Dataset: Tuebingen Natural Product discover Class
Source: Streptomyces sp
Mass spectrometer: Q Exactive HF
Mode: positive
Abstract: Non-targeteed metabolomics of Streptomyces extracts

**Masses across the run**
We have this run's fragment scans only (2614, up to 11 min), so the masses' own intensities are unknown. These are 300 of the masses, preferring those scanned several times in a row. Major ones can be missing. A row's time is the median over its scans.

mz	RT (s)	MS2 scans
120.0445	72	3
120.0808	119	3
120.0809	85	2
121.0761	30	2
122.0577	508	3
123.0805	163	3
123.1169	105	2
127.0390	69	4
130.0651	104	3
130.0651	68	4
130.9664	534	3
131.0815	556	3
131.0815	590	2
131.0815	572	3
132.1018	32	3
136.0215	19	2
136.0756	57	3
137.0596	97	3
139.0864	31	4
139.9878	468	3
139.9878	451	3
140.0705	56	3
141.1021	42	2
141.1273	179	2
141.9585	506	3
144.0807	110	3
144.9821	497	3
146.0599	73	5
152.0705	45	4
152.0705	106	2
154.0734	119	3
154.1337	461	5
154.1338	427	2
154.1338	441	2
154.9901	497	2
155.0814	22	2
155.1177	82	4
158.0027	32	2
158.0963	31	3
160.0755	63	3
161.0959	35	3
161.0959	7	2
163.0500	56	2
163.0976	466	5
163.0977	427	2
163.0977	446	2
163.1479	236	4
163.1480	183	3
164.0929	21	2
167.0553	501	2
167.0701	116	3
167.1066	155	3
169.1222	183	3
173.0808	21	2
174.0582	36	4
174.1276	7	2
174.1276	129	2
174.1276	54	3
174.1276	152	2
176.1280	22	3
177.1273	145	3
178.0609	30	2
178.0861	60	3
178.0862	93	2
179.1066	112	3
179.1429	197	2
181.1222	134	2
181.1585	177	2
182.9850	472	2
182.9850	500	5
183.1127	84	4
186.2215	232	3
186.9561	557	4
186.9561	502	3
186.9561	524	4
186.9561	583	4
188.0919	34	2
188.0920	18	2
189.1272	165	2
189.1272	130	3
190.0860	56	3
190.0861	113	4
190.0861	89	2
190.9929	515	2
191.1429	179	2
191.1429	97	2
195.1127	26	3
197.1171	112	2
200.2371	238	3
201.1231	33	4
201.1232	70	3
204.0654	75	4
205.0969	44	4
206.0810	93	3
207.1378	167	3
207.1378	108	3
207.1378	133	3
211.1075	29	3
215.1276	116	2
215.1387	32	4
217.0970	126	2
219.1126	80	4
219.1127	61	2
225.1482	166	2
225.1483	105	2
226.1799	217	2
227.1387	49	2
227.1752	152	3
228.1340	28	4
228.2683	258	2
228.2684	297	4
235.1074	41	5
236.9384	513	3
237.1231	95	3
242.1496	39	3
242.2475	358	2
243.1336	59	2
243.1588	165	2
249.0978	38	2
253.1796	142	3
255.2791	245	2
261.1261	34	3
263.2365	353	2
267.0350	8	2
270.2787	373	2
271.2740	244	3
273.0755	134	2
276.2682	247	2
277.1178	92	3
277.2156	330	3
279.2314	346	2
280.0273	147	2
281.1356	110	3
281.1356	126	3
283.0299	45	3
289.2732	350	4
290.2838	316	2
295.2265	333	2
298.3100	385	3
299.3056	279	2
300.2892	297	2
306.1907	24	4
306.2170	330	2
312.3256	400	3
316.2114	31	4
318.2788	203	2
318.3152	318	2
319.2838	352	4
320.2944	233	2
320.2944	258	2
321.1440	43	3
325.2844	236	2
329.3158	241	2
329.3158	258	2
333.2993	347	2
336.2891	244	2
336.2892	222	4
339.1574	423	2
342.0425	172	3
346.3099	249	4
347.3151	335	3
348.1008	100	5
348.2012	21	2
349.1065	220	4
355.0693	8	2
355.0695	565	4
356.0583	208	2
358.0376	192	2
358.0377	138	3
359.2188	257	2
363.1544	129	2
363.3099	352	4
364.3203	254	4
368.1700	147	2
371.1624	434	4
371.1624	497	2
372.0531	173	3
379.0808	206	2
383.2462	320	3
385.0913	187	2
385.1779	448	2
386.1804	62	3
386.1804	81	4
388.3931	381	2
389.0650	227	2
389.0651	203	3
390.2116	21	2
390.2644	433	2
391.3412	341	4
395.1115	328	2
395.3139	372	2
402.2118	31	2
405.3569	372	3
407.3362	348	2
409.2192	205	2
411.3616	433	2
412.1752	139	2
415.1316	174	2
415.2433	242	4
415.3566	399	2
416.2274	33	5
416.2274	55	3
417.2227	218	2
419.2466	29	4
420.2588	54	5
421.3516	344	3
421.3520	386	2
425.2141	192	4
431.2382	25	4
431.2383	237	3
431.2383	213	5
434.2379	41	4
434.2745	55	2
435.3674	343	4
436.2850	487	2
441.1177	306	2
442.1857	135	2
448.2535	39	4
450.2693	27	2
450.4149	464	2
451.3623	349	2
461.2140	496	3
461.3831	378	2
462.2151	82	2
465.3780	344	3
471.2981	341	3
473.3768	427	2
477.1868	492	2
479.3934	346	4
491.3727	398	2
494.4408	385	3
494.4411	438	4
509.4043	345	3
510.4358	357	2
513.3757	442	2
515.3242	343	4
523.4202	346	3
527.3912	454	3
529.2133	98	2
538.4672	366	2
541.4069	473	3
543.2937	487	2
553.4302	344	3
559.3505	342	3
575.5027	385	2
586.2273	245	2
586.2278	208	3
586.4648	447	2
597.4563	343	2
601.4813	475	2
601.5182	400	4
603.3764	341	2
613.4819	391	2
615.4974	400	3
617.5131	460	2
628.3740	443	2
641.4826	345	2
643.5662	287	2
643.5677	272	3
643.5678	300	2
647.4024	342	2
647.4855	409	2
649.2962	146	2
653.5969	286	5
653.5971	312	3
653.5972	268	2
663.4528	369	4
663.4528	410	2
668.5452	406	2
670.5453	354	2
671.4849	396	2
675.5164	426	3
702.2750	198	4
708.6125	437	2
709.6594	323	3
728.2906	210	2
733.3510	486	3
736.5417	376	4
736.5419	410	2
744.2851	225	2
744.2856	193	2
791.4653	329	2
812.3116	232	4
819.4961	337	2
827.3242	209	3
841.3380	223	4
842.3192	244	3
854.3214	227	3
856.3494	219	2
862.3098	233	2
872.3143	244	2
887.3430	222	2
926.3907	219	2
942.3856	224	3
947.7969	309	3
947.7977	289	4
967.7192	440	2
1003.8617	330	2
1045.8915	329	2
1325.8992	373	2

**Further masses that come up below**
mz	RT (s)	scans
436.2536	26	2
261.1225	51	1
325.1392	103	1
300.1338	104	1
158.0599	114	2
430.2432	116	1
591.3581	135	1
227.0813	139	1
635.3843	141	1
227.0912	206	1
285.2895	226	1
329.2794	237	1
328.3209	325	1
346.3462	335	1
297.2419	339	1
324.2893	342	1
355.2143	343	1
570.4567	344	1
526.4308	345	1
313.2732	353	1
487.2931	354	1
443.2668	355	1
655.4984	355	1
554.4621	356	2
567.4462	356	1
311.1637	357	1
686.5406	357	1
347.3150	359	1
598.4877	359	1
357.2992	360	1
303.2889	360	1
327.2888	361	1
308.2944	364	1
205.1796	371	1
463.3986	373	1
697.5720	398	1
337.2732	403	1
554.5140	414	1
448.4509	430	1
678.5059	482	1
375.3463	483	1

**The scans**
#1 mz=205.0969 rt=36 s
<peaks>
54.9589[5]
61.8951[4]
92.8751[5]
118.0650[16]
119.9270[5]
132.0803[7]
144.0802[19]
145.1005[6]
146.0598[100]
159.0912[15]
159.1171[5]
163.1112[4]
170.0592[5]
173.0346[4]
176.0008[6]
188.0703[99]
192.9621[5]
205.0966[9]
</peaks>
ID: Level 2: Tryptophan | C11H12N2O2 | [M+H]+ | c1ccc2[nH]cc(CC(N)C(=O)O)c2c1 Ambiguous: O=C(O)CNCc1c[nH]c2ccccc12 fits too.
Assigned peaks:
- 118.0650 = C8H8N+
- 132.0803 = C9H10N+
- 144.0802 = C10H10N+
- 146.0598 = C9H8NO+
- 159.0912 = C10H11N2+
- 188.0703 = C11H10NO2+
- 205.0966 = C11H13N2O2+ precursor

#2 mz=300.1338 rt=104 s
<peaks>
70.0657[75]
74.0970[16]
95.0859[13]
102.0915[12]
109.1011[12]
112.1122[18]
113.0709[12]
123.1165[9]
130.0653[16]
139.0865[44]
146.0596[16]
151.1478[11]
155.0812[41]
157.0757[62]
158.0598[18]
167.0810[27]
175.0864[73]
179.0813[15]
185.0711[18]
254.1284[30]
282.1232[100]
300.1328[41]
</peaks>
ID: Tentatively O=C1C2CC3(O)c4ccccc4NC3N2C(=O)C2CCCN12 or a related isomer (C16H17N3O3, [M+H]+). Confidence 0.52.
Assigned peaks:
- 70.0657 = C4H8N+
- 74.0970 = C4H12N+
- 95.0859 = C7H11+
- 102.0915 = C5H12NO+
- 109.1011 = C8H13+
- 113.0709 = C5H9N2O+
- 130.0653 = C9H8N+
- 139.0865 = C7H11N2O+
- 146.0596 = C9H8NO+
- 155.0812 = C7H11N2O2+
- 157.0757 = C10H9N2+
- 158.0598 = C10H8NO+
- 167.0810 = C8H11N2O2+
- 175.0864 = C10H11N2O+
- 179.0813 = C9H11N2O2+
- 185.0711 = C11H9N2O+
- 254.1284 = C15H16N3O+
- 282.1232 = C16H16N3O2+
- 300.1328 = C16H18N3O3+ precursor

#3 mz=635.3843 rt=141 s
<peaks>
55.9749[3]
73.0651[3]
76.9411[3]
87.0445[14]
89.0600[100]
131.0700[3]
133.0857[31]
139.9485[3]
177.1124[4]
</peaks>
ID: [M+H]+ of C28H58O15, probably HO-PEG14-OH, OCCOCCOCCOCCOCCOCCOCCOCCOCCOCCOCCOCCOCCOCCO. Confidence 0.83.
Assigned peaks:
- 87.0445 = C4H7O2+
- 89.0600 = C4H9O2+
- 133.0857 = C6H13O3+
- 177.1124 = C8H17O4+
Possible structures for C28H58O15 [M+H]+ (probability):
- HO-PEG14-OH, OCCOCCOCCOCCOCCOCCOCCOCCOCCOCCOCCOCCOCCOCCO, p=0.83
- something else, p=0.17

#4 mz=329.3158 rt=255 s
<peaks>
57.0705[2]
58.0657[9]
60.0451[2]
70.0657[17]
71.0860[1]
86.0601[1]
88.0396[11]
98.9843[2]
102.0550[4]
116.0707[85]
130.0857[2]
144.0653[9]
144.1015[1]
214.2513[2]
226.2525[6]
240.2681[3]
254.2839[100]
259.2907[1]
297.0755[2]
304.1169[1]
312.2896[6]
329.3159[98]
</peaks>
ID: Tentatively 2-[3-(tetradecylamino)propylamino]acetic acid, CCCCCCCCCCCCCCNCCCNCC(=O)O or a related isomer (C19H40N2O2, [M+H]+). Confidence 0.61.
Assigned peaks:
- 58.0657 = C3H8N+
- 70.0657 = C4H8N+
- 88.0396 = C3H6NO2+
- 116.0707 = C5H10NO2+
- 226.2525 = C15H32N+
- 254.2839 = C17H36N+
- 312.2896 = C19H38NO2+
- 329.3159 = C19H41N2O2+ precursor

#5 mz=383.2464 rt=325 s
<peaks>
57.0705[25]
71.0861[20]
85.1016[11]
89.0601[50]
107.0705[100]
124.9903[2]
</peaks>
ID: Tentatively 2-(2-tetradecoxyethoxy)ethyl hydrogen sulfate, CCCCCCCCCCCCCCOCCOCCOS(=O)(=O)O or a related isomer (C18H38O6S, [M+H]+). Confidence 0.66.
Assigned peaks:
- 57.0705 = C4H9+
- 71.0861 = C5H11+
- 85.1016 = C6H13+
- 89.0601 = C4H9O2+
- 107.0705 = C4H11O3+

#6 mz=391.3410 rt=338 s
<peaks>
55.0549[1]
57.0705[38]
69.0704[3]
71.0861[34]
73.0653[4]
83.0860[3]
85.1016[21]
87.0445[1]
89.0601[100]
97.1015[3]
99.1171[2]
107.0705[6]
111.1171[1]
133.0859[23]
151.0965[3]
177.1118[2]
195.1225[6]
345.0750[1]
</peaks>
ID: Tentatively 2-[2-[2-(2-tetradecoxyethoxy)ethoxy]ethoxy]ethanol, CCCCCCCCCCCCCCOCCOCCOCCOCCO or a related isomer (C22H46O5, [M+H]+). Confidence 0.65.
Assigned peaks:
- 57.0705 = C4H9+
- 71.0861 = C5H11+
- 85.1016 = C6H13+
- 107.0705 = C4H11O3+
- 195.1225 = C8H19O5+

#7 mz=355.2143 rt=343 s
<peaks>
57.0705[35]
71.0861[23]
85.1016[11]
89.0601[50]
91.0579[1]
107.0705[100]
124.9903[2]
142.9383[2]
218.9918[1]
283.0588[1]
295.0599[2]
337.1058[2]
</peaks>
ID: [M+H]+ of C16H34O6S; probably 2-(2-dodecoxyethoxy)ethyl hydrogen sulfate, CCCCCCCCCCCCOCCOCCOS(=O)(=O)O or a near isomer. Confidence 0.72.
Assigned peaks:
- 57.0705 = C4H9+
- 71.0861 = C5H11+
- 85.1016 = C6H13+
- 89.0601 = C4H9O2+
- 107.0705 = C4H11O3+

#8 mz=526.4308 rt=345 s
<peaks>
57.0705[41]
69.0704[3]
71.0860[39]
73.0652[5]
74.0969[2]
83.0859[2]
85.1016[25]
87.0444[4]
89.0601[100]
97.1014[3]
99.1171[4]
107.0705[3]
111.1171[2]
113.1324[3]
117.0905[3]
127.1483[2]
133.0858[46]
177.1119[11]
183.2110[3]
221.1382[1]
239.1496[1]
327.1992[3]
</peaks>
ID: Tentatively CCCCCCCCCCCCCOCCOCCOCCOCCOCCOCCOCCO or a related isomer (C27H56O8, [M+NH4]+). Confidence 0.69.
Assigned peaks:
- 57.0705 = C4H9+
- 71.0860 = C5H11+
- 73.0652 = C4H9O+
- 85.1016 = C6H13+
- 87.0444 = C4H7O2+
- 99.1171 = C7H15+

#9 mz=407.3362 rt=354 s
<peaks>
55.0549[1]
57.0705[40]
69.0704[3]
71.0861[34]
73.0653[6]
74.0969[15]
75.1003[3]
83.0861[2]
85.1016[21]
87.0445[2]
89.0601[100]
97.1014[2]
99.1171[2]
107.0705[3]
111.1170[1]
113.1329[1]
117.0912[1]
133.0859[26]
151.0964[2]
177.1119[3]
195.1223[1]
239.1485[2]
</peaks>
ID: [M+H]+ of Laureth-5 (C22H46O6); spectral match. CCCCCCCCCCCCOCCOCCOCCOCCOCCO Branching and double-bond position are not determined by this spectrum.
Assigned peaks:
- 57.0705 = C4H9+
- 69.0704 = C5H9+
- 71.0861 = C5H11+
- 73.0653 = C4H9O+
- 83.0861 = C6H11+
- 85.1016 = C6H13+
- 87.0445 = C4H7O2+
- 97.1014 = C7H13+
- 99.1171 = C7H15+
- 111.1170 = C8H15+
- 113.1329 = C8H17+
- 117.0912 = C6H13O2+
- 151.0964 = C6H15O4+
- 195.1223 = C8H19O5+
- 239.1485 = C10H23O6+

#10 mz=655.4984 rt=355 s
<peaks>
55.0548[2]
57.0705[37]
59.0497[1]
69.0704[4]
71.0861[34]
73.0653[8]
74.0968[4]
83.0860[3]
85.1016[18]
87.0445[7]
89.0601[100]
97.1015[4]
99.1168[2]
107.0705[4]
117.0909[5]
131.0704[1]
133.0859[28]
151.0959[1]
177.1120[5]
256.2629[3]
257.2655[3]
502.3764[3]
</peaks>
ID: Tentatively CCCCCCCCCCCCCCOCCOCCOCCOCCOCCOCCOCCOCCOCCOCCO or a related isomer (C34H70O11, [M+H]+). Confidence 0.68.
Assigned peaks:
- 57.0705 = C4H9+
- 69.0704 = C5H9+
- 71.0861 = C5H11+
- 73.0653 = C4H9O+
- 85.1016 = C6H13+
- 87.0445 = C4H7O2+
- 89.0601 = C4H9O2+
- 117.0909 = C6H13O2+
- 133.0859 = C6H13O3+
- 177.1120 = C8H17O4+

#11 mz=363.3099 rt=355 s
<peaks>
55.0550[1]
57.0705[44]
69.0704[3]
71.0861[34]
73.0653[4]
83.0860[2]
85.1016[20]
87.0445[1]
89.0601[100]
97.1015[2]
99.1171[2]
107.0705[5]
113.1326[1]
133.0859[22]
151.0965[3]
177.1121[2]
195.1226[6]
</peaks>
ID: Neutral formula C20H42O5 ([M+H]+); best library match 3,6,9,12-Tetraoxatetracosan-1-ol, SMILES CCCCCCCCCCCCOCCOCCOCCOCCO. The spectrum does not place double bonds or branches.
Assigned peaks:
- 55.0550 = C4H7+
- 57.0705 = C4H9+
- 69.0704 = C5H9+
- 71.0861 = C5H11+
- 73.0653 = C4H9O+
- 83.0860 = C6H11+
- 85.1016 = C6H13+
- 87.0445 = C4H7O2+
- 97.1015 = C7H13+
- 99.1171 = C7H15+
- 107.0705 = C4H11O3+
- 113.1326 = C8H17+
- 151.0965 = C6H15O4+
- 195.1226 = C8H19O5+

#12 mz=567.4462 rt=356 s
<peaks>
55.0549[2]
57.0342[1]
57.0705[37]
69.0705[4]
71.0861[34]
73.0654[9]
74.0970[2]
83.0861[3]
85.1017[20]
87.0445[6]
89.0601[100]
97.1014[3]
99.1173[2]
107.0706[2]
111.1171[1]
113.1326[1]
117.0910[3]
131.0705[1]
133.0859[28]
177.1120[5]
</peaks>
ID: Tentatively CCCCCCCCCCCCCCOCCOCCOCCOCCOCCOCCOCCOCCO or a related isomer (C30H62O9, [M+H]+). Confidence 0.52. Class: Organooxygen compounds.
Assigned peaks:
- 57.0705 = C4H9+
- 71.0861 = C5H11+
- 73.0654 = C4H9O+
- 85.1017 = C6H13+
- 87.0445 = C4H7O2+
- 89.0601 = C4H9O2+
- 133.0859 = C6H13O3+
- 177.1120 = C8H17O4+

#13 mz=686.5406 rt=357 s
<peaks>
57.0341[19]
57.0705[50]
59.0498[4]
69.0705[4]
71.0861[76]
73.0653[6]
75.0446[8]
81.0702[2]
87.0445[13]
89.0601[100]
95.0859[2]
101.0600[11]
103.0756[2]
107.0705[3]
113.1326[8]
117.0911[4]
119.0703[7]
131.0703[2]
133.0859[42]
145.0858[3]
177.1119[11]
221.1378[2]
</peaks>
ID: Tentatively CCCCCCCCCCCCCCCOCCOCCOCCOCCOCCOCCOCCOCCOCCOCCO or a related isomer (C35H72O11, [M+NH4]+). Confidence 0.52.
Assigned peaks:
- 57.0341 = C3H5O+
- 57.0705 = C4H9+
- 59.0498 = C3H7O+
- 71.0861 = C5H11+
- 73.0653 = C4H9O+
- 75.0446 = C3H7O2+
- 87.0445 = C4H7O2+
- 89.0601 = C4H9O2+
- 101.0600 = C5H9O2+
- 113.1326 = C8H17+
- 117.0911 = C6H13O2+
- 119.0703 = C5H11O3+
- 133.0859 = C6H13O3+
- 177.1119 = C8H17O4+
Possible structures for C35H72O11 [M+NH4]+ (probability):
- CCCCCCCCCCCCCCCOCCOCCOCCOCCOCCOCCOCCOCCOCCOCCO, p=0.40
- something else, p=0.60

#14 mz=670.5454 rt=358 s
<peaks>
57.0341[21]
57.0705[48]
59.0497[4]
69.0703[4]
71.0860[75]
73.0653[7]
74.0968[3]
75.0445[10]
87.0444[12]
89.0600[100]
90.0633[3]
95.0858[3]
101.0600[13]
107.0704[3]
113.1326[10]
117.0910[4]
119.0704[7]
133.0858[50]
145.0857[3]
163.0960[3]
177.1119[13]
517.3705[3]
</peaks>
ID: Tentatively CCCCCCCCCCCCCCCCCOCCOCCOCCOCCOCCOCCOCCOCCOCCO or a related isomer (C35H72O10, [M+NH4]+). Confidence 0.52.
Assigned peaks:
- 57.0341 = C3H5O+
- 57.0705 = C4H9+
- 59.0497 = C3H7O+
- 69.0703 = C5H9+
- 71.0860 = C5H11+
- 73.0653 = C4H9O+
- 75.0445 = C3H7O2+
- 87.0444 = C4H7O2+
- 101.0600 = C5H9O2+
- 113.1326 = C8H17+
- 119.0704 = C5H11O3+

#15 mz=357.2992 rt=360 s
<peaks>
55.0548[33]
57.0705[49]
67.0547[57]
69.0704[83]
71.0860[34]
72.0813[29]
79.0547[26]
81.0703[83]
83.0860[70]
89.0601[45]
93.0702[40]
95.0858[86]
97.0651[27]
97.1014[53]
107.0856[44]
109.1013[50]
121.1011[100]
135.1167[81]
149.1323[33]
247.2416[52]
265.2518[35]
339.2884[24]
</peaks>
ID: Tentatively the lipid MG 18:1 (C21H40O4, [M+H]+). Confidence 0.51.
Assigned peaks:
- 55.0548 = C4H7+
- 57.0705 = C4H9+
- 67.0547 = C5H7+
- 69.0704 = C5H9+
- 71.0860 = C5H11+
- 79.0547 = C6H7+
- 81.0703 = C6H9+
- 83.0860 = C6H11+
- 93.0702 = C7H9+
- 95.0858 = C7H11+
- 97.0651 = C6H9O+
- 97.1014 = C7H13+
- 107.0856 = C8H11+
- 109.1013 = C8H13+
- 121.1011 = C9H13+
- 135.1167 = C10H15+
- 149.1323 = C11H17+
- 247.2416 = C18H31+

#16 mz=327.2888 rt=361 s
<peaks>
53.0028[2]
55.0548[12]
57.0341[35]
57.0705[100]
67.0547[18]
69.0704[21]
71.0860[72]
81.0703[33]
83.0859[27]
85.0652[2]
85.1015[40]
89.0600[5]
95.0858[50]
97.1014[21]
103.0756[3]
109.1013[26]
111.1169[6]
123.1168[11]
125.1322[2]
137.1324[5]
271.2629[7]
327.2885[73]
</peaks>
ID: Tentatively the lipid MG 17:0 (C20H40O4, [M+H-H2O]+). Confidence 0.67.
Assigned peaks:
- 55.0548 = C4H7+
- 57.0341 = C3H5O+
- 57.0705 = C4H9+
- 67.0547 = C5H7+
- 69.0704 = C5H9+
- 71.0860 = C5H11+
- 81.0703 = C6H9+
- 83.0859 = C6H11+
- 85.1015 = C6H13+
- 95.0858 = C7H11+
- 97.1014 = C7H13+
- 109.1013 = C8H13+
- 111.1169 = C8H15+
- 123.1168 = C9H15+
- 137.1324 = C10H17+
- 271.2629 = C17H35O2+
- 327.2885 = C20H39O3+ precursor

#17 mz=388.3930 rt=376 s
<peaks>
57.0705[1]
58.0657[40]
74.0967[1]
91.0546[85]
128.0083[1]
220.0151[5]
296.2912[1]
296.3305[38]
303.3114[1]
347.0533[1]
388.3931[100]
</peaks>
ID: [M]+ of C27H50N: N-Benzyldimethylstearyl ammonium, CCCCCCCCCCCCCCCCCC[N+](C)(C)Cc1ccccc1, or an isomer much like it. Confidence 0.97.
Assigned peaks:
- 58.0657 = C3H8N+
- 91.0546 = C7H7+
- 296.3305 = C20H42N+
- 388.3931 = C27H50N+ precursor

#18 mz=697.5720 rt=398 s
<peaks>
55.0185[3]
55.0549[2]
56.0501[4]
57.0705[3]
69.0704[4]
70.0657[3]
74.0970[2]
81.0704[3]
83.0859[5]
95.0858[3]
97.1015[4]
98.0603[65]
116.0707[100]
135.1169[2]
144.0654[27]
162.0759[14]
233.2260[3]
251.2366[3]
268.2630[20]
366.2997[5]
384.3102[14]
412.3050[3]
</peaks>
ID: Tentatively CC(C)CCCCCCCCCCCC(O)CC(=O)NC(CCCC(=O)O)C(=O)OC(CCCCCCCCCCCC(C)C)CC(N)=O or a related isomer (C40H76N2O7, [M+H]+). Confidence 0.50.
Assigned peaks:
- 69.0704 = C5H9+
- 83.0859 = C6H11+
- 97.1015 = C7H13+
- 98.0603 = C5H8NO+
- 116.0707 = C5H10NO2+
- 144.0654 = C6H10NO3+
- 162.0759 = C6H12NO4+
- 268.2630 = C17H34NO+
- 366.2997 = C22H40NO3+
- 384.3102 = C22H42NO4+
Possible structures for C40H76N2O7 [M+H]+ (probability):
- CC(C)CCCCCCCCCCCC(O)CC(=O)NC(CCCC(=O)O)C(=O)OC(CCCCCCCCCCCC(C)C)CC(N)=O, p=0.18
- CCCCCCCCCCCCCC(COC(=O)C(CCCC(=O)O)NC(=O)CC(CO)CCCCCCCCCCCCC)CC(N)=O, p=0.03
- something else, p=0.79

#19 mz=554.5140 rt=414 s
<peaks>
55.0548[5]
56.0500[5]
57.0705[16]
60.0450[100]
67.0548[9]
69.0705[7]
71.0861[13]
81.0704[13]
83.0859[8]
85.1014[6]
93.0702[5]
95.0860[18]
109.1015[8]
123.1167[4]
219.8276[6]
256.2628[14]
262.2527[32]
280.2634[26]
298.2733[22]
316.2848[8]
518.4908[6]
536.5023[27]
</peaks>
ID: Tentatively the lipid Cer 34:1;O3 (C34H67NO4, [M+H]+). Confidence 0.64.
Assigned peaks:
- 55.0548 = C4H7+
- 56.0500 = C3H6N+
- 57.0705 = C4H9+
- 60.0450 = C2H6NO+
- 67.0548 = C5H7+
- 69.0705 = C5H9+
- 71.0861 = C5H11+
- 81.0704 = C6H9+
- 83.0859 = C6H11+
- 85.1014 = C6H13+
- 93.0702 = C7H9+
- 95.0860 = C7H11+
- 109.1015 = C8H13+
- 123.1167 = C9H15+
- 256.2628 = C16H34NO+
- 262.2527 = C18H32N+
- 280.2634 = C18H34NO+
- 316.2848 = C18H38NO3+

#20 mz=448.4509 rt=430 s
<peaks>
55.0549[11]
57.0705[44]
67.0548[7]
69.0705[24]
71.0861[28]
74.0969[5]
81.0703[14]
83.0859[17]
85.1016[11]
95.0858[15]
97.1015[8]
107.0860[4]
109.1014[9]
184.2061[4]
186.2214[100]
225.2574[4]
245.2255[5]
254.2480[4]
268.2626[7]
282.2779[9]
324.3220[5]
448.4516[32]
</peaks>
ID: Tentatively N-dodecyloctadeca-9,12-dienamide, CCCCCC=CCC=CCCCCCCCC(=O)NCCCCCCCCCCCC or a related isomer (C30H57NO, [M+H]+). Confidence 0.51. Class: Fatty Acyls.
Assigned peaks:
- 55.0549 = C4H7+
- 57.0705 = C4H9+
- 67.0548 = C5H7+
- 69.0705 = C5H9+
- 71.0861 = C5H11+
- 74.0969 = C4H12N+
- 81.0703 = C6H9+
- 83.0859 = C6H11+
- 85.1016 = C6H13+
- 95.0858 = C7H11+
- 97.1015 = C7H13+
- 107.0860 = C8H11+
- 109.1014 = C8H13+
- 186.2214 = C12H28N+
- 225.2574 = C16H33+
- 448.4516 = C30H58NO+ precursor

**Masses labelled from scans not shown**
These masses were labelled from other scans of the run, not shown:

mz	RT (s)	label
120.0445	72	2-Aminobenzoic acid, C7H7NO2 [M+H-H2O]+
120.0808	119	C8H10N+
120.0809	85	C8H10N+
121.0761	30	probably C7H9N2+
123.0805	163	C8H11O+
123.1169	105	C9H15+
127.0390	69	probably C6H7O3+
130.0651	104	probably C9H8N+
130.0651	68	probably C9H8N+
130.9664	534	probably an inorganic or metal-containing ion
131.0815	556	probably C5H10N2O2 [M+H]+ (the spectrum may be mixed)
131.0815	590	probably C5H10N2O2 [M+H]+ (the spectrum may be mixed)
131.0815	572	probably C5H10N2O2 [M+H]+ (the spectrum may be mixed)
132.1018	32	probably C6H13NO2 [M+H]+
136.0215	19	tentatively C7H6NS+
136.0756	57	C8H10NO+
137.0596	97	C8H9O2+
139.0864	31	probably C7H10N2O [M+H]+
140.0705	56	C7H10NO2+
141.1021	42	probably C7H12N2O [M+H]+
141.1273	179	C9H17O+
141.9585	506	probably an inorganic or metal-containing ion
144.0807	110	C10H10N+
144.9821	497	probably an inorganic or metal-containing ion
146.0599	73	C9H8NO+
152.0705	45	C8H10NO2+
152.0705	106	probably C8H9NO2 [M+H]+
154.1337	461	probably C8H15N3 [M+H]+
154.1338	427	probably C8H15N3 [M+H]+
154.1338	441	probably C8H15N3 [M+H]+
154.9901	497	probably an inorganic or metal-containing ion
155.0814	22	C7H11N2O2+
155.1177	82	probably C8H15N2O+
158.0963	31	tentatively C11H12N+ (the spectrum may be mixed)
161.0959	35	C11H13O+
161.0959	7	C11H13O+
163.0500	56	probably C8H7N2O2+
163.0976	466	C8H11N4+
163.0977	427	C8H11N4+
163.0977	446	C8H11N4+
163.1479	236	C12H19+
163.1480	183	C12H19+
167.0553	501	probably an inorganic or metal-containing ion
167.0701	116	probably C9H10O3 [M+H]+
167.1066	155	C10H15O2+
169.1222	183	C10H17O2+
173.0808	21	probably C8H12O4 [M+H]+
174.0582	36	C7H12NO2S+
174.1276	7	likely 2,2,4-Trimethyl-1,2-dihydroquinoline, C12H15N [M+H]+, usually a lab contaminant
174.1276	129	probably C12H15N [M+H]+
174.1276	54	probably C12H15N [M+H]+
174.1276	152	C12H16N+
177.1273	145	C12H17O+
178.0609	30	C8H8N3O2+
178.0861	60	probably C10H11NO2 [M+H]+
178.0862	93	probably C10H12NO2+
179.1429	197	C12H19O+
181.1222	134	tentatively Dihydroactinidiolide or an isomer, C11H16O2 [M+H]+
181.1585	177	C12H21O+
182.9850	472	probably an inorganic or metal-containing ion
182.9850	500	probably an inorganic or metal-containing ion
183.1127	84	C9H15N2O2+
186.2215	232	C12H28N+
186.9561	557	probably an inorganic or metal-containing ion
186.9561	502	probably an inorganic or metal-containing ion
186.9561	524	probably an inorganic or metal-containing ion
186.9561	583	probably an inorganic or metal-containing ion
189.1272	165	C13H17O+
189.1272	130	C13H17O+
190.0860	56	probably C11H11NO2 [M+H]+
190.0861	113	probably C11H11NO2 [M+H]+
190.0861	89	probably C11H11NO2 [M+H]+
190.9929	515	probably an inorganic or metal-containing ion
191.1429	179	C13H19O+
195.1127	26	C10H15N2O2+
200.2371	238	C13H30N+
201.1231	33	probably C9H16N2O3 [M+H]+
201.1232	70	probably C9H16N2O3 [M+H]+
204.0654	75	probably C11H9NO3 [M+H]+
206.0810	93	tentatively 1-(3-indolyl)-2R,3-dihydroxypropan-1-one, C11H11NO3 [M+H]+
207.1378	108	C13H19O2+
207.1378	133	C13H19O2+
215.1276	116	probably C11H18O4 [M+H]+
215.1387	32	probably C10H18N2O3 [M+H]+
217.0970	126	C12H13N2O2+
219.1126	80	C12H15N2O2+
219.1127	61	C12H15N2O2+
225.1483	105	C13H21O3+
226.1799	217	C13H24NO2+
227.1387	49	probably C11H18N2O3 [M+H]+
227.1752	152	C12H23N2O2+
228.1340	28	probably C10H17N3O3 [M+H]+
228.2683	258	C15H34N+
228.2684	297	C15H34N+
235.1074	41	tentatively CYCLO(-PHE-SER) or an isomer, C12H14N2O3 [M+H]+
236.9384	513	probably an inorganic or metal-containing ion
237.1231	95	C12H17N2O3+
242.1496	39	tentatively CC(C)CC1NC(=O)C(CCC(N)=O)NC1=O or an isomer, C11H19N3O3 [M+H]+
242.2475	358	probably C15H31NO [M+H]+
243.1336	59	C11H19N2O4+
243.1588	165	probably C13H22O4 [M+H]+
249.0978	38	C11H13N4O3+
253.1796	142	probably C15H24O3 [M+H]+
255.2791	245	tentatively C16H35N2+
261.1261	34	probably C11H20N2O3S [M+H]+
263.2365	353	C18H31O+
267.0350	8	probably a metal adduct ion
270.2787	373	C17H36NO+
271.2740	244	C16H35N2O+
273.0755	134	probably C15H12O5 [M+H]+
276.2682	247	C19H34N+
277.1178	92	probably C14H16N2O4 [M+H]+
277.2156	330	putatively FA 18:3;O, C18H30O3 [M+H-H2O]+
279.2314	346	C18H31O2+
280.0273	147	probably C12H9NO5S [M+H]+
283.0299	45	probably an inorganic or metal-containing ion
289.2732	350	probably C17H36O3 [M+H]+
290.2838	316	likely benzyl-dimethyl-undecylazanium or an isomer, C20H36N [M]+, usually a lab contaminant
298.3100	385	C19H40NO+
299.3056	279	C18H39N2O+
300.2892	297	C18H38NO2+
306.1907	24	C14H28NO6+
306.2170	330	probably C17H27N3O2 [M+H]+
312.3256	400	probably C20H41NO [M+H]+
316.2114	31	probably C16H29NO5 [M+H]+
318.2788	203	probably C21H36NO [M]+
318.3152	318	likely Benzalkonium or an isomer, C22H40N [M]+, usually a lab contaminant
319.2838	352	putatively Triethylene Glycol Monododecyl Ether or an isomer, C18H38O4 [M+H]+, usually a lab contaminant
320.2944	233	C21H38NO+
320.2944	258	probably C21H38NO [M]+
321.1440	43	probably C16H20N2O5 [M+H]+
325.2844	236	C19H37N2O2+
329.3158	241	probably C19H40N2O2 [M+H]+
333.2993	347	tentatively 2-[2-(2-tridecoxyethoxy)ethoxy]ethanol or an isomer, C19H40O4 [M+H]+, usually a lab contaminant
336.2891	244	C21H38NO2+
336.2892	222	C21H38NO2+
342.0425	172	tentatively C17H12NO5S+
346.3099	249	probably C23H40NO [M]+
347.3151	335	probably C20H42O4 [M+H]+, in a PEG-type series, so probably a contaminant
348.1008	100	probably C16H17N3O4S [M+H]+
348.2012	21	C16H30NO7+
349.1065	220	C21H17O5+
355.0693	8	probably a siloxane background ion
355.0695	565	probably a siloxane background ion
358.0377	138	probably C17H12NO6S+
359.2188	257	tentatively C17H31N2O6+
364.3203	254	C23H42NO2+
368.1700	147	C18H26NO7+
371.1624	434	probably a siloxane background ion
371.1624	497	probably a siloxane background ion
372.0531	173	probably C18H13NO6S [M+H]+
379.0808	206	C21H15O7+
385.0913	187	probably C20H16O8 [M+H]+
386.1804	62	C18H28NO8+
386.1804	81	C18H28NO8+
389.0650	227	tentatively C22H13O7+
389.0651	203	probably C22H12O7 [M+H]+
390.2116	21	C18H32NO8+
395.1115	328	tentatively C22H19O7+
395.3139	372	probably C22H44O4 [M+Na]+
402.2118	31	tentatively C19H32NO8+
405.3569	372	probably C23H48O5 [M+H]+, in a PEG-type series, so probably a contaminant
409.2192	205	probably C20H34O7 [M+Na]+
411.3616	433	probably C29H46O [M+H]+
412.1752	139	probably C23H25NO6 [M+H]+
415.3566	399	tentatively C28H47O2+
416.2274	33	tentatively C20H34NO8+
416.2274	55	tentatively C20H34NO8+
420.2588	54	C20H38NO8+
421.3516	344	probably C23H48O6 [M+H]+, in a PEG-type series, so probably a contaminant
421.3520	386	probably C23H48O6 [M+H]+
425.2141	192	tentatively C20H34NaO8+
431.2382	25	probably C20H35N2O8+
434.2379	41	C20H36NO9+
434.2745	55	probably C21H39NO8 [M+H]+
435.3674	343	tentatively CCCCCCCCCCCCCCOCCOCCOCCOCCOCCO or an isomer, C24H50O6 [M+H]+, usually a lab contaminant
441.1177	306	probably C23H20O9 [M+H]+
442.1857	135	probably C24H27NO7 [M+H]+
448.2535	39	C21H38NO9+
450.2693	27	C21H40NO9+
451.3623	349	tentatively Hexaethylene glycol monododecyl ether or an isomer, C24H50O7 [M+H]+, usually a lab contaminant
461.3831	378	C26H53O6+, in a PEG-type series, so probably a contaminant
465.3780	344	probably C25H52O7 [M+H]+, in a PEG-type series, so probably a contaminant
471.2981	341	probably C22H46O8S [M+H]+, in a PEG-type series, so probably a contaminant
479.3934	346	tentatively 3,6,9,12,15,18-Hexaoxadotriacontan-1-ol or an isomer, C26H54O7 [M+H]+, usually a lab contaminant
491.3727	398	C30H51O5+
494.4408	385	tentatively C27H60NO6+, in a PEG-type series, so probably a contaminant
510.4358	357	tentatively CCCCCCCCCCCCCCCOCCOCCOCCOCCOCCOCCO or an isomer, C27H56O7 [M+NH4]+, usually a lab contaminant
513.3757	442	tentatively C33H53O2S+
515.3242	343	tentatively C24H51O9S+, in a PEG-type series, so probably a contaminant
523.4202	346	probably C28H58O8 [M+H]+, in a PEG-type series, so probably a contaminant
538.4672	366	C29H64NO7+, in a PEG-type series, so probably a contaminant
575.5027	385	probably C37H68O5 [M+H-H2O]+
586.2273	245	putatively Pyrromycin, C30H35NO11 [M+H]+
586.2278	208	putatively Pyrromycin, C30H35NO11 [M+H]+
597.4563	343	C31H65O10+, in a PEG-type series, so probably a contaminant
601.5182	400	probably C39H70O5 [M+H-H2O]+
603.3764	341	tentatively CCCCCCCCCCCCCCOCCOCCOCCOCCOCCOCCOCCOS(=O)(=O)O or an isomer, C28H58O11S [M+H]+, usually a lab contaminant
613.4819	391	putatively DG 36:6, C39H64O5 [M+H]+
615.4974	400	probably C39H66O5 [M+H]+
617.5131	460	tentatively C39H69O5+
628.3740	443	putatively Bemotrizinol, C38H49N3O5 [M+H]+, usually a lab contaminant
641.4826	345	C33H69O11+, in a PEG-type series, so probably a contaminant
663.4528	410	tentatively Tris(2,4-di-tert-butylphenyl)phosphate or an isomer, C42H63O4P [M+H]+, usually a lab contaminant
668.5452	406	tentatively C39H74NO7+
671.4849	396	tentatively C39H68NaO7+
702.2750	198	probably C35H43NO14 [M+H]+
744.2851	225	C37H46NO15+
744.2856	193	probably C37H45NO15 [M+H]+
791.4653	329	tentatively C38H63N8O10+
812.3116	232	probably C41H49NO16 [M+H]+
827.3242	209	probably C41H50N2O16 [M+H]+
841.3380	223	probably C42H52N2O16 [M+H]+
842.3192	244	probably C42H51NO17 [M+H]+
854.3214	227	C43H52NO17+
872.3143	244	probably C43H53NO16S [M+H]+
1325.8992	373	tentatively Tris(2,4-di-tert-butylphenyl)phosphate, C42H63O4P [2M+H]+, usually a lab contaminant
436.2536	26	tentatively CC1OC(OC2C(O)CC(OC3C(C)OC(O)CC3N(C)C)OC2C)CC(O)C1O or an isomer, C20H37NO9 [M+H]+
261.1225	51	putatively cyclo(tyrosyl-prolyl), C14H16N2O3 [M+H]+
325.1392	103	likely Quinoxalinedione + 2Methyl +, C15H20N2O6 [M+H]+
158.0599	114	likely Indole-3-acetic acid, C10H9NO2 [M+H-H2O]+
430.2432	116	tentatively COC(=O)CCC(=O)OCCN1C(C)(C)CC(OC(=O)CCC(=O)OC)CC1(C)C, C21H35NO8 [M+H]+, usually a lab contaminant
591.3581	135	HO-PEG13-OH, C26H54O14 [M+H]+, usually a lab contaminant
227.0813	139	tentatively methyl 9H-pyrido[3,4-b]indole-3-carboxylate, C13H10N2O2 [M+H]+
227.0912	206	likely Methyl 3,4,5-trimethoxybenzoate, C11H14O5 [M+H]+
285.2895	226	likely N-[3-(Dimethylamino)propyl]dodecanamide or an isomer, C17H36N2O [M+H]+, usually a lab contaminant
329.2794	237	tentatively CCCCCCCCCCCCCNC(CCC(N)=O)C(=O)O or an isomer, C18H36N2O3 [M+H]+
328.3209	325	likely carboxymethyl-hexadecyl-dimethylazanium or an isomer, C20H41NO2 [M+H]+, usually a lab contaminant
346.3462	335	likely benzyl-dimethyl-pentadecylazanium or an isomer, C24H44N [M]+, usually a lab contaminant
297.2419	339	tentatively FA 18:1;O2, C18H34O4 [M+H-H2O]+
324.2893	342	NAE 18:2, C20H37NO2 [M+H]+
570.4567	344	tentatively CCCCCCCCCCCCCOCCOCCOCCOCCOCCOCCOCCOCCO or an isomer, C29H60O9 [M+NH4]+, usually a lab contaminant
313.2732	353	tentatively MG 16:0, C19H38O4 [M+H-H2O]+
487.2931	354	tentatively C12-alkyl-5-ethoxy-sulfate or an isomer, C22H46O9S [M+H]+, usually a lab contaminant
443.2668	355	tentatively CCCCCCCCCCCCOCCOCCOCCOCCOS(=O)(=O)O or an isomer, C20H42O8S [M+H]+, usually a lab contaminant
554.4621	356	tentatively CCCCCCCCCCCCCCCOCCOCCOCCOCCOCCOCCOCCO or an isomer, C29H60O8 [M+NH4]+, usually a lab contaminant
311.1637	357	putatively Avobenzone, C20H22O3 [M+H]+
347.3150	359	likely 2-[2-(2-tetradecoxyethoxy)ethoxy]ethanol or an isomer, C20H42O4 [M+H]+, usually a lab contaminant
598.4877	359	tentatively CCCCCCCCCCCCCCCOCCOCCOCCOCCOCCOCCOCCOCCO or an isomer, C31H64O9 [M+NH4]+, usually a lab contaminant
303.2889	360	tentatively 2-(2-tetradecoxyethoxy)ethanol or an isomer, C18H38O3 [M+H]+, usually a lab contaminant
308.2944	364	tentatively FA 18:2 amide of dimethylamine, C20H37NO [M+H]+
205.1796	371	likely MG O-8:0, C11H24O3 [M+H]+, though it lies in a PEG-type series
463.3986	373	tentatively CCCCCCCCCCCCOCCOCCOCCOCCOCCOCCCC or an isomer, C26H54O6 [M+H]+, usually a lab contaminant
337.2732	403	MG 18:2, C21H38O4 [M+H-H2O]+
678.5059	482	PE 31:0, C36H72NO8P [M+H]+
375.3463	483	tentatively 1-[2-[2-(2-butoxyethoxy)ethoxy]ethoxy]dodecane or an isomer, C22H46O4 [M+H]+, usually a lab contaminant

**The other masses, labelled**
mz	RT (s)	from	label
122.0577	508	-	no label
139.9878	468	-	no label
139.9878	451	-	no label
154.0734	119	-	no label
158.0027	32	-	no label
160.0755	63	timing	probably [M+H-H2O]+ of the molecule that gives 178.0861 (C10H11NO2)
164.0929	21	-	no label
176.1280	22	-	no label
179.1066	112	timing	probably [M+H-2H2O]+ of the molecule that gives 215.1276 (C11H18O4)
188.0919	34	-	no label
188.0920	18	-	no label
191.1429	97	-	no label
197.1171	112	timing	probably [M+H-H2O]+ of the molecule that gives 215.1276 (C11H18O4)
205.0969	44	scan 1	putatively Tryptophan or an isomer, C11H12N2O2 [M+H]+
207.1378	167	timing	probably [M+H-2H2O]+ of the molecule that gives 243.1588 (C13H22O4)
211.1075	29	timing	probably [M+H-NH3]+ of the molecule that gives 228.1340 (C10H17N3O3)
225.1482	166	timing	probably [M+H-H2O]+ of the molecule that gives 243.1588 (C13H22O4)
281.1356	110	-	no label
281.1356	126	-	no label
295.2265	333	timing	probably [M+H]+ of the molecule that gives 277.2156 (putatively FA 18:3;O)
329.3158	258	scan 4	tentatively 2-[3-(tetradecylamino)propylamino]acetic acid or an isomer, C19H40N2O2 [M+H]+
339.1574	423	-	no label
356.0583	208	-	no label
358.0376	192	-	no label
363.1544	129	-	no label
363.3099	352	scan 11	putatively 3,6,9,12-Tetraoxatetracosan-1-ol or an isomer, C20H42O5 [M+H]+, usually a lab contaminant
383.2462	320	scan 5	tentatively 2-(2-tetradecoxyethoxy)ethyl hydrogen sulfate or an isomer, C18H38O6S [M+H]+, usually a lab contaminant
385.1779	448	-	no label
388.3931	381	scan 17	N-Benzyldimethylstearyl ammonium or an isomer, C27H50N [M]+, usually a lab contaminant
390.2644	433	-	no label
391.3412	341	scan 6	tentatively 2-[2-[2-(2-tetradecoxyethoxy)ethoxy]ethoxy]ethanol or an isomer, C22H46O5 [M+H]+, usually a lab contaminant
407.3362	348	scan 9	putatively Laureth-5 or an isomer, C22H46O6 [M+H]+, usually a lab contaminant
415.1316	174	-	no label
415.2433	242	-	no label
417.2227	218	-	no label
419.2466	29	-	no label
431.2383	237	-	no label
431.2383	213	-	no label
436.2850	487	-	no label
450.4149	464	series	likely a PEG-type polymer or detergent, one of a series 44.026 Da apart in neutral mass
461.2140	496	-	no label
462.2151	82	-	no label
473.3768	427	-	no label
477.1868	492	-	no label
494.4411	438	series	likely a PEG-type polymer or detergent, one of a series 44.026 Da apart in neutral mass
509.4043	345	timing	probably [M+H]+ of the molecule that gives 526.4308 (tentatively CCCCCCCCCCCCCOCCOCCOCCOCCOCCOCCOCCO or an isomer), usually a lab contaminant
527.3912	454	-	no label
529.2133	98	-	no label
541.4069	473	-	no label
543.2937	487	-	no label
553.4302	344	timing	probably [M+H]+ of the molecule that gives 570.4567 (tentatively CCCCCCCCCCCCCOCCOCCOCCOCCOCCOCCOCCOCCO or an isomer), usually a lab contaminant
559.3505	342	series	likely a PEG-type polymer or detergent, one of a series 44.026 Da apart in neutral mass
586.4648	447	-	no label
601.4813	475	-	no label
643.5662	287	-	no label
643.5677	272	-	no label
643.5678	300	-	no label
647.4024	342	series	likely a PEG-type polymer or detergent, one of a series 44.026 Da apart in neutral mass
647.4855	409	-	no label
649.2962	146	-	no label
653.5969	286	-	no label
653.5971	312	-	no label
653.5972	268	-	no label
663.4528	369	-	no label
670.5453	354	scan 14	tentatively CCCCCCCCCCCCCCCCCOCCOCCOCCOCCOCCOCCOCCOCCOCCO or an isomer, C35H72O10 [M+NH4]+, usually a lab contaminant
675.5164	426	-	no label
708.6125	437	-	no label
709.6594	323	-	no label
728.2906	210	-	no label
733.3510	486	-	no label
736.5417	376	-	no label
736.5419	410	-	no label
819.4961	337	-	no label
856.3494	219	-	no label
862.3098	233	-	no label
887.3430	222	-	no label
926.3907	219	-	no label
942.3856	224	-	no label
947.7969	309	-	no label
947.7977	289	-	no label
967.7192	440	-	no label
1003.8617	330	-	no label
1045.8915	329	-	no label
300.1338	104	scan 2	tentatively O=C1C2CC3(O)c4ccccc4NC3N2C(=O)C2CCCN12 or an isomer, C16H17N3O3 [M+H]+
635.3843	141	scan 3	likely HO-PEG14-OH, C28H58O15 [M+H]+, usually a lab contaminant
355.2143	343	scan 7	likely 2-(2-dodecoxyethoxy)ethyl hydrogen sulfate or an isomer, C16H34O6S [M+H]+, usually a lab contaminant
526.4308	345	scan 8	tentatively CCCCCCCCCCCCCOCCOCCOCCOCCOCCOCCOCCO or an isomer, C27H56O8 [M+NH4]+, usually a lab contaminant
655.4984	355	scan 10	tentatively CCCCCCCCCCCCCCOCCOCCOCCOCCOCCOCCOCCOCCOCCOCCO or an isomer, C34H70O11 [M+H]+, usually a lab contaminant
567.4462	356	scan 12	tentatively CCCCCCCCCCCCCCOCCOCCOCCOCCOCCOCCOCCOCCO or an isomer, C30H62O9 [M+H]+, usually a lab contaminant
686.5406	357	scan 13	tentatively CCCCCCCCCCCCCCCOCCOCCOCCOCCOCCOCCOCCOCCOCCOCCO or an isomer, C35H72O11 [M+NH4]+, usually a lab contaminant
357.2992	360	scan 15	tentatively MG 18:1, C21H40O4 [M+H]+
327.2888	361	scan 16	tentatively MG 17:0, C20H40O4 [M+H-H2O]+
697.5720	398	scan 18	tentatively CC(C)CCCCCCCCCCCC(O)CC(=O)NC(CCCC(=O)O)C(=O)OC(CCCCCCCCCCCC(C)C)CC(N)=O or an isomer, C40H76N2O7 [M+H]+
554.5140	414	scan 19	tentatively Cer 34:1;O3, C34H67NO4 [M+H]+
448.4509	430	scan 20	tentatively N-dodecyloctadeca-9,12-dienamide or an isomer, C30H57NO [M+H]+

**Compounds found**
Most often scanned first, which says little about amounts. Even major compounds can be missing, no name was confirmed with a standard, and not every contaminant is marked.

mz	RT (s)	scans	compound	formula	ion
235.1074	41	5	tentatively CYCLO(-PHE-SER) or an isomer	C12H14N2O3	[M+H]+
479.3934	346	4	tentatively 3,6,9,12,15,18-Hexaoxadotriacontan-1-ol or an isomer, usually a lab contaminant	C26H54O7	[M+H]+
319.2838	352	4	putatively Triethylene Glycol Monododecyl Ether or an isomer, usually a lab contaminant	C18H38O4	[M+H]+
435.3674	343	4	tentatively CCCCCCCCCCCCCCOCCOCCOCCOCCOCCO or an isomer, usually a lab contaminant	C24H50O6	[M+H]+
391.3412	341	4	tentatively 2-[2-[2-(2-tetradecoxyethoxy)ethoxy]ethoxy]ethanol or an isomer, usually a lab contaminant	C22H46O5	[M+H]+
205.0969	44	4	putatively Tryptophan or an isomer	C11H12N2O2	[M+H]+
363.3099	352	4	putatively 3,6,9,12-Tetraoxatetracosan-1-ol or an isomer, usually a lab contaminant	C20H42O5	[M+H]+
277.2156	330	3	putatively FA 18:3;O	C18H30O3	[M+H-H2O]+
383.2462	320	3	tentatively 2-(2-tetradecoxyethoxy)ethyl hydrogen sulfate or an isomer, usually a lab contaminant	C18H38O6S	[M+H]+
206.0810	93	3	tentatively 1-(3-indolyl)-2R,3-dihydroxypropan-1-one	C11H11NO3	[M+H]+
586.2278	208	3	putatively Pyrromycin	C30H35NO11	[M+H]+
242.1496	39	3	tentatively CC(C)CC1NC(=O)C(CCC(N)=O)NC1=O or an isomer	C11H19N3O3	[M+H]+
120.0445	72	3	2-Aminobenzoic acid	C7H7NO2	[M+H-H2O]+
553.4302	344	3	tentatively CCCCCCCCCCCCCOCCOCCOCCOCCOCCOCCOCCOCCO or an isomer, usually a lab contaminant	C29H60O9	probably [M+H]+
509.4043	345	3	tentatively CCCCCCCCCCCCCOCCOCCOCCOCCOCCOCCOCCO or an isomer, usually a lab contaminant	C27H56O8	probably [M+H]+
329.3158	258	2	tentatively 2-[3-(tetradecylamino)propylamino]acetic acid or an isomer	C19H40N2O2	[M+H]+
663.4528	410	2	tentatively Tris(2,4-di-tert-butylphenyl)phosphate or an isomer, usually a lab contaminant	C42H63O4P	[M+H]+
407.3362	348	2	putatively Laureth-5 or an isomer, usually a lab contaminant	C22H46O6	[M+H]+
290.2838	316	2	likely benzyl-dimethyl-undecylazanium or an isomer, usually a lab contaminant	C20H36N	[M]+
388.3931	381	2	N-Benzyldimethylstearyl ammonium or an isomer, usually a lab contaminant	C27H50N	[M]+
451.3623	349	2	tentatively Hexaethylene glycol monododecyl ether or an isomer, usually a lab contaminant	C24H50O7	[M+H]+
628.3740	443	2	putatively Bemotrizinol, usually a lab contaminant	C38H49N3O5	[M+H]+
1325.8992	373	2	tentatively Tris(2,4-di-tert-butylphenyl)phosphate, usually a lab contaminant	C42H63O4P	[2M+H]+
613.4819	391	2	putatively DG 36:6	C39H64O5	[M+H]+
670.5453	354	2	tentatively CCCCCCCCCCCCCCCCCOCCOCCOCCOCCOCCOCCOCCOCCOCCO or an isomer, usually a lab contaminant	C35H72O10	[M+NH4]+
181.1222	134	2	tentatively Dihydroactinidiolide or an isomer	C11H16O2	[M+H]+
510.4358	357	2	tentatively CCCCCCCCCCCCCCCOCCOCCOCCOCCOCCOCCO or an isomer, usually a lab contaminant	C27H56O7	[M+NH4]+
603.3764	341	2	tentatively CCCCCCCCCCCCCCOCCOCCOCCOCCOCCOCCOCCOS(=O)(=O)O or an isomer, usually a lab contaminant	C28H58O11S	[M+H]+
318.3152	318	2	likely Benzalkonium or an isomer, usually a lab contaminant	C22H40N	[M]+
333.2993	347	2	tentatively 2-[2-(2-tridecoxyethoxy)ethoxy]ethanol or an isomer, usually a lab contaminant	C19H40O4	[M+H]+
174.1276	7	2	likely 2,2,4-Trimethyl-1,2-dihydroquinoline, usually a lab contaminant	C12H15N	[M+H]+
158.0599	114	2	likely Indole-3-acetic acid	C10H9NO2	[M+H-H2O]+
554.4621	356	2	tentatively CCCCCCCCCCCCCCCOCCOCCOCCOCCOCCOCCOCCO or an isomer, usually a lab contaminant	C29H60O8	[M+NH4]+
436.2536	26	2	tentatively CC1OC(OC2C(O)CC(OC3C(C)OC(O)CC3N(C)C)OC2C)CC(O)C1O or an isomer	C20H37NO9	[M+H]+
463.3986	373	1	tentatively CCCCCCCCCCCCOCCOCCOCCOCCOCCOCCCC or an isomer, usually a lab contaminant	C26H54O6	[M+H]+
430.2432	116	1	tentatively COC(=O)CCC(=O)OCCN1C(C)(C)CC(OC(=O)CCC(=O)OC)CC1(C)C, usually a lab contaminant	C21H35NO8	[M+H]+
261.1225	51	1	putatively cyclo(tyrosyl-prolyl)	C14H16N2O3	[M+H]+
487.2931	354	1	tentatively C12-alkyl-5-ethoxy-sulfate or an isomer, usually a lab contaminant	C22H46O9S	[M+H]+
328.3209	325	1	likely carboxymethyl-hexadecyl-dimethylazanium or an isomer, usually a lab contaminant	C20H41NO2	[M+H]+
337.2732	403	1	MG 18:2	C21H38O4	[M+H-H2O]+
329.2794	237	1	tentatively CCCCCCCCCCCCCNC(CCC(N)=O)C(=O)O or an isomer	C18H36N2O3	[M+H]+
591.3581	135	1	HO-PEG13-OH, usually a lab contaminant	C26H54O14	[M+H]+
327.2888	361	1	tentatively MG 17:0	C20H40O4	[M+H-H2O]+
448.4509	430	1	tentatively N-dodecyloctadeca-9,12-dienamide or an isomer	C30H57NO	[M+H]+
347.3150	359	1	likely 2-[2-(2-tetradecoxyethoxy)ethoxy]ethanol or an isomer, usually a lab contaminant	C20H42O4	[M+H]+
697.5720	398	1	tentatively CC(C)CCCCCCCCCCCC(O)CC(=O)NC(CCCC(=O)O)C(=O)OC(CCCCCCCCCCCC(C)C)CC(N)=O or an isomer	C40H76N2O7	[M+H]+
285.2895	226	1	likely N-[3-(Dimethylamino)propyl]dodecanamide or an isomer, usually a lab contaminant	C17H36N2O	[M+H]+
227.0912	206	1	likely Methyl 3,4,5-trimethoxybenzoate	C11H14O5	[M+H]+
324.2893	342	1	NAE 18:2	C20H37NO2	[M+H]+
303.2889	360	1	tentatively 2-(2-tetradecoxyethoxy)ethanol or an isomer, usually a lab contaminant	C18H38O3	[M+H]+
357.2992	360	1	tentatively MG 18:1	C21H40O4	[M+H]+
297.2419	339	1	tentatively FA 18:1;O2	C18H34O4	[M+H-H2O]+
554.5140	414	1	tentatively Cer 34:1;O3	C34H67NO4	[M+H]+
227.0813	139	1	tentatively methyl 9H-pyrido[3,4-b]indole-3-carboxylate	C13H10N2O2	[M+H]+
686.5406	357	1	tentatively CCCCCCCCCCCCCCCOCCOCCOCCOCCOCCOCCOCCOCCOCCOCCO or an isomer, usually a lab contaminant	C35H72O11	[M+NH4]+
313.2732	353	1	tentatively MG 16:0	C19H38O4	[M+H-H2O]+
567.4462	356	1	tentatively CCCCCCCCCCCCCCOCCOCCOCCOCCOCCOCCOCCOCCO or an isomer, usually a lab contaminant	C30H62O9	[M+H]+
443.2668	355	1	tentatively CCCCCCCCCCCCOCCOCCOCCOCCOS(=O)(=O)O or an isomer, usually a lab contaminant	C20H42O8S	[M+H]+
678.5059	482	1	PE 31:0	C36H72NO8P	[M+H]+
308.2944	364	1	tentatively FA 18:2 amide of dimethylamine	C20H37NO	[M+H]+
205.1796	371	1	likely MG O-8:0	C11H24O3	[M+H]+
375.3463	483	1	tentatively 1-[2-[2-(2-butoxyethoxy)ethoxy]ethoxy]dodecane or an isomer, usually a lab contaminant	C22H46O4	[M+H]+
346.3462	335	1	likely benzyl-dimethyl-pentadecylazanium or an isomer, usually a lab contaminant	C24H44N	[M]+
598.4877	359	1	tentatively CCCCCCCCCCCCCCCOCCOCCOCCOCCOCCOCCOCCOCCO or an isomer, usually a lab contaminant	C31H64O9	[M+NH4]+
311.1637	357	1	putatively Avobenzone	C20H22O3	[M+H]+
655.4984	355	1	tentatively CCCCCCCCCCCCCCOCCOCCOCCOCCOCCOCCOCCOCCOCCOCCO or an isomer, usually a lab contaminant	C34H70O11	[M+H]+
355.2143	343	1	likely 2-(2-dodecoxyethoxy)ethyl hydrogen sulfate or an isomer, usually a lab contaminant	C16H34O6S	[M+H]+
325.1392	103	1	likely Quinoxalinedione + 2Methyl +	C15H20N2O6	[M+H]+
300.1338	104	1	tentatively O=C1C2CC3(O)c4ccccc4NC3N2C(=O)C2CCCN12 or an isomer	C16H17N3O3	[M+H]+
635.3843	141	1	likely HO-PEG14-OH, usually a lab contaminant	C28H58O15	[M+H]+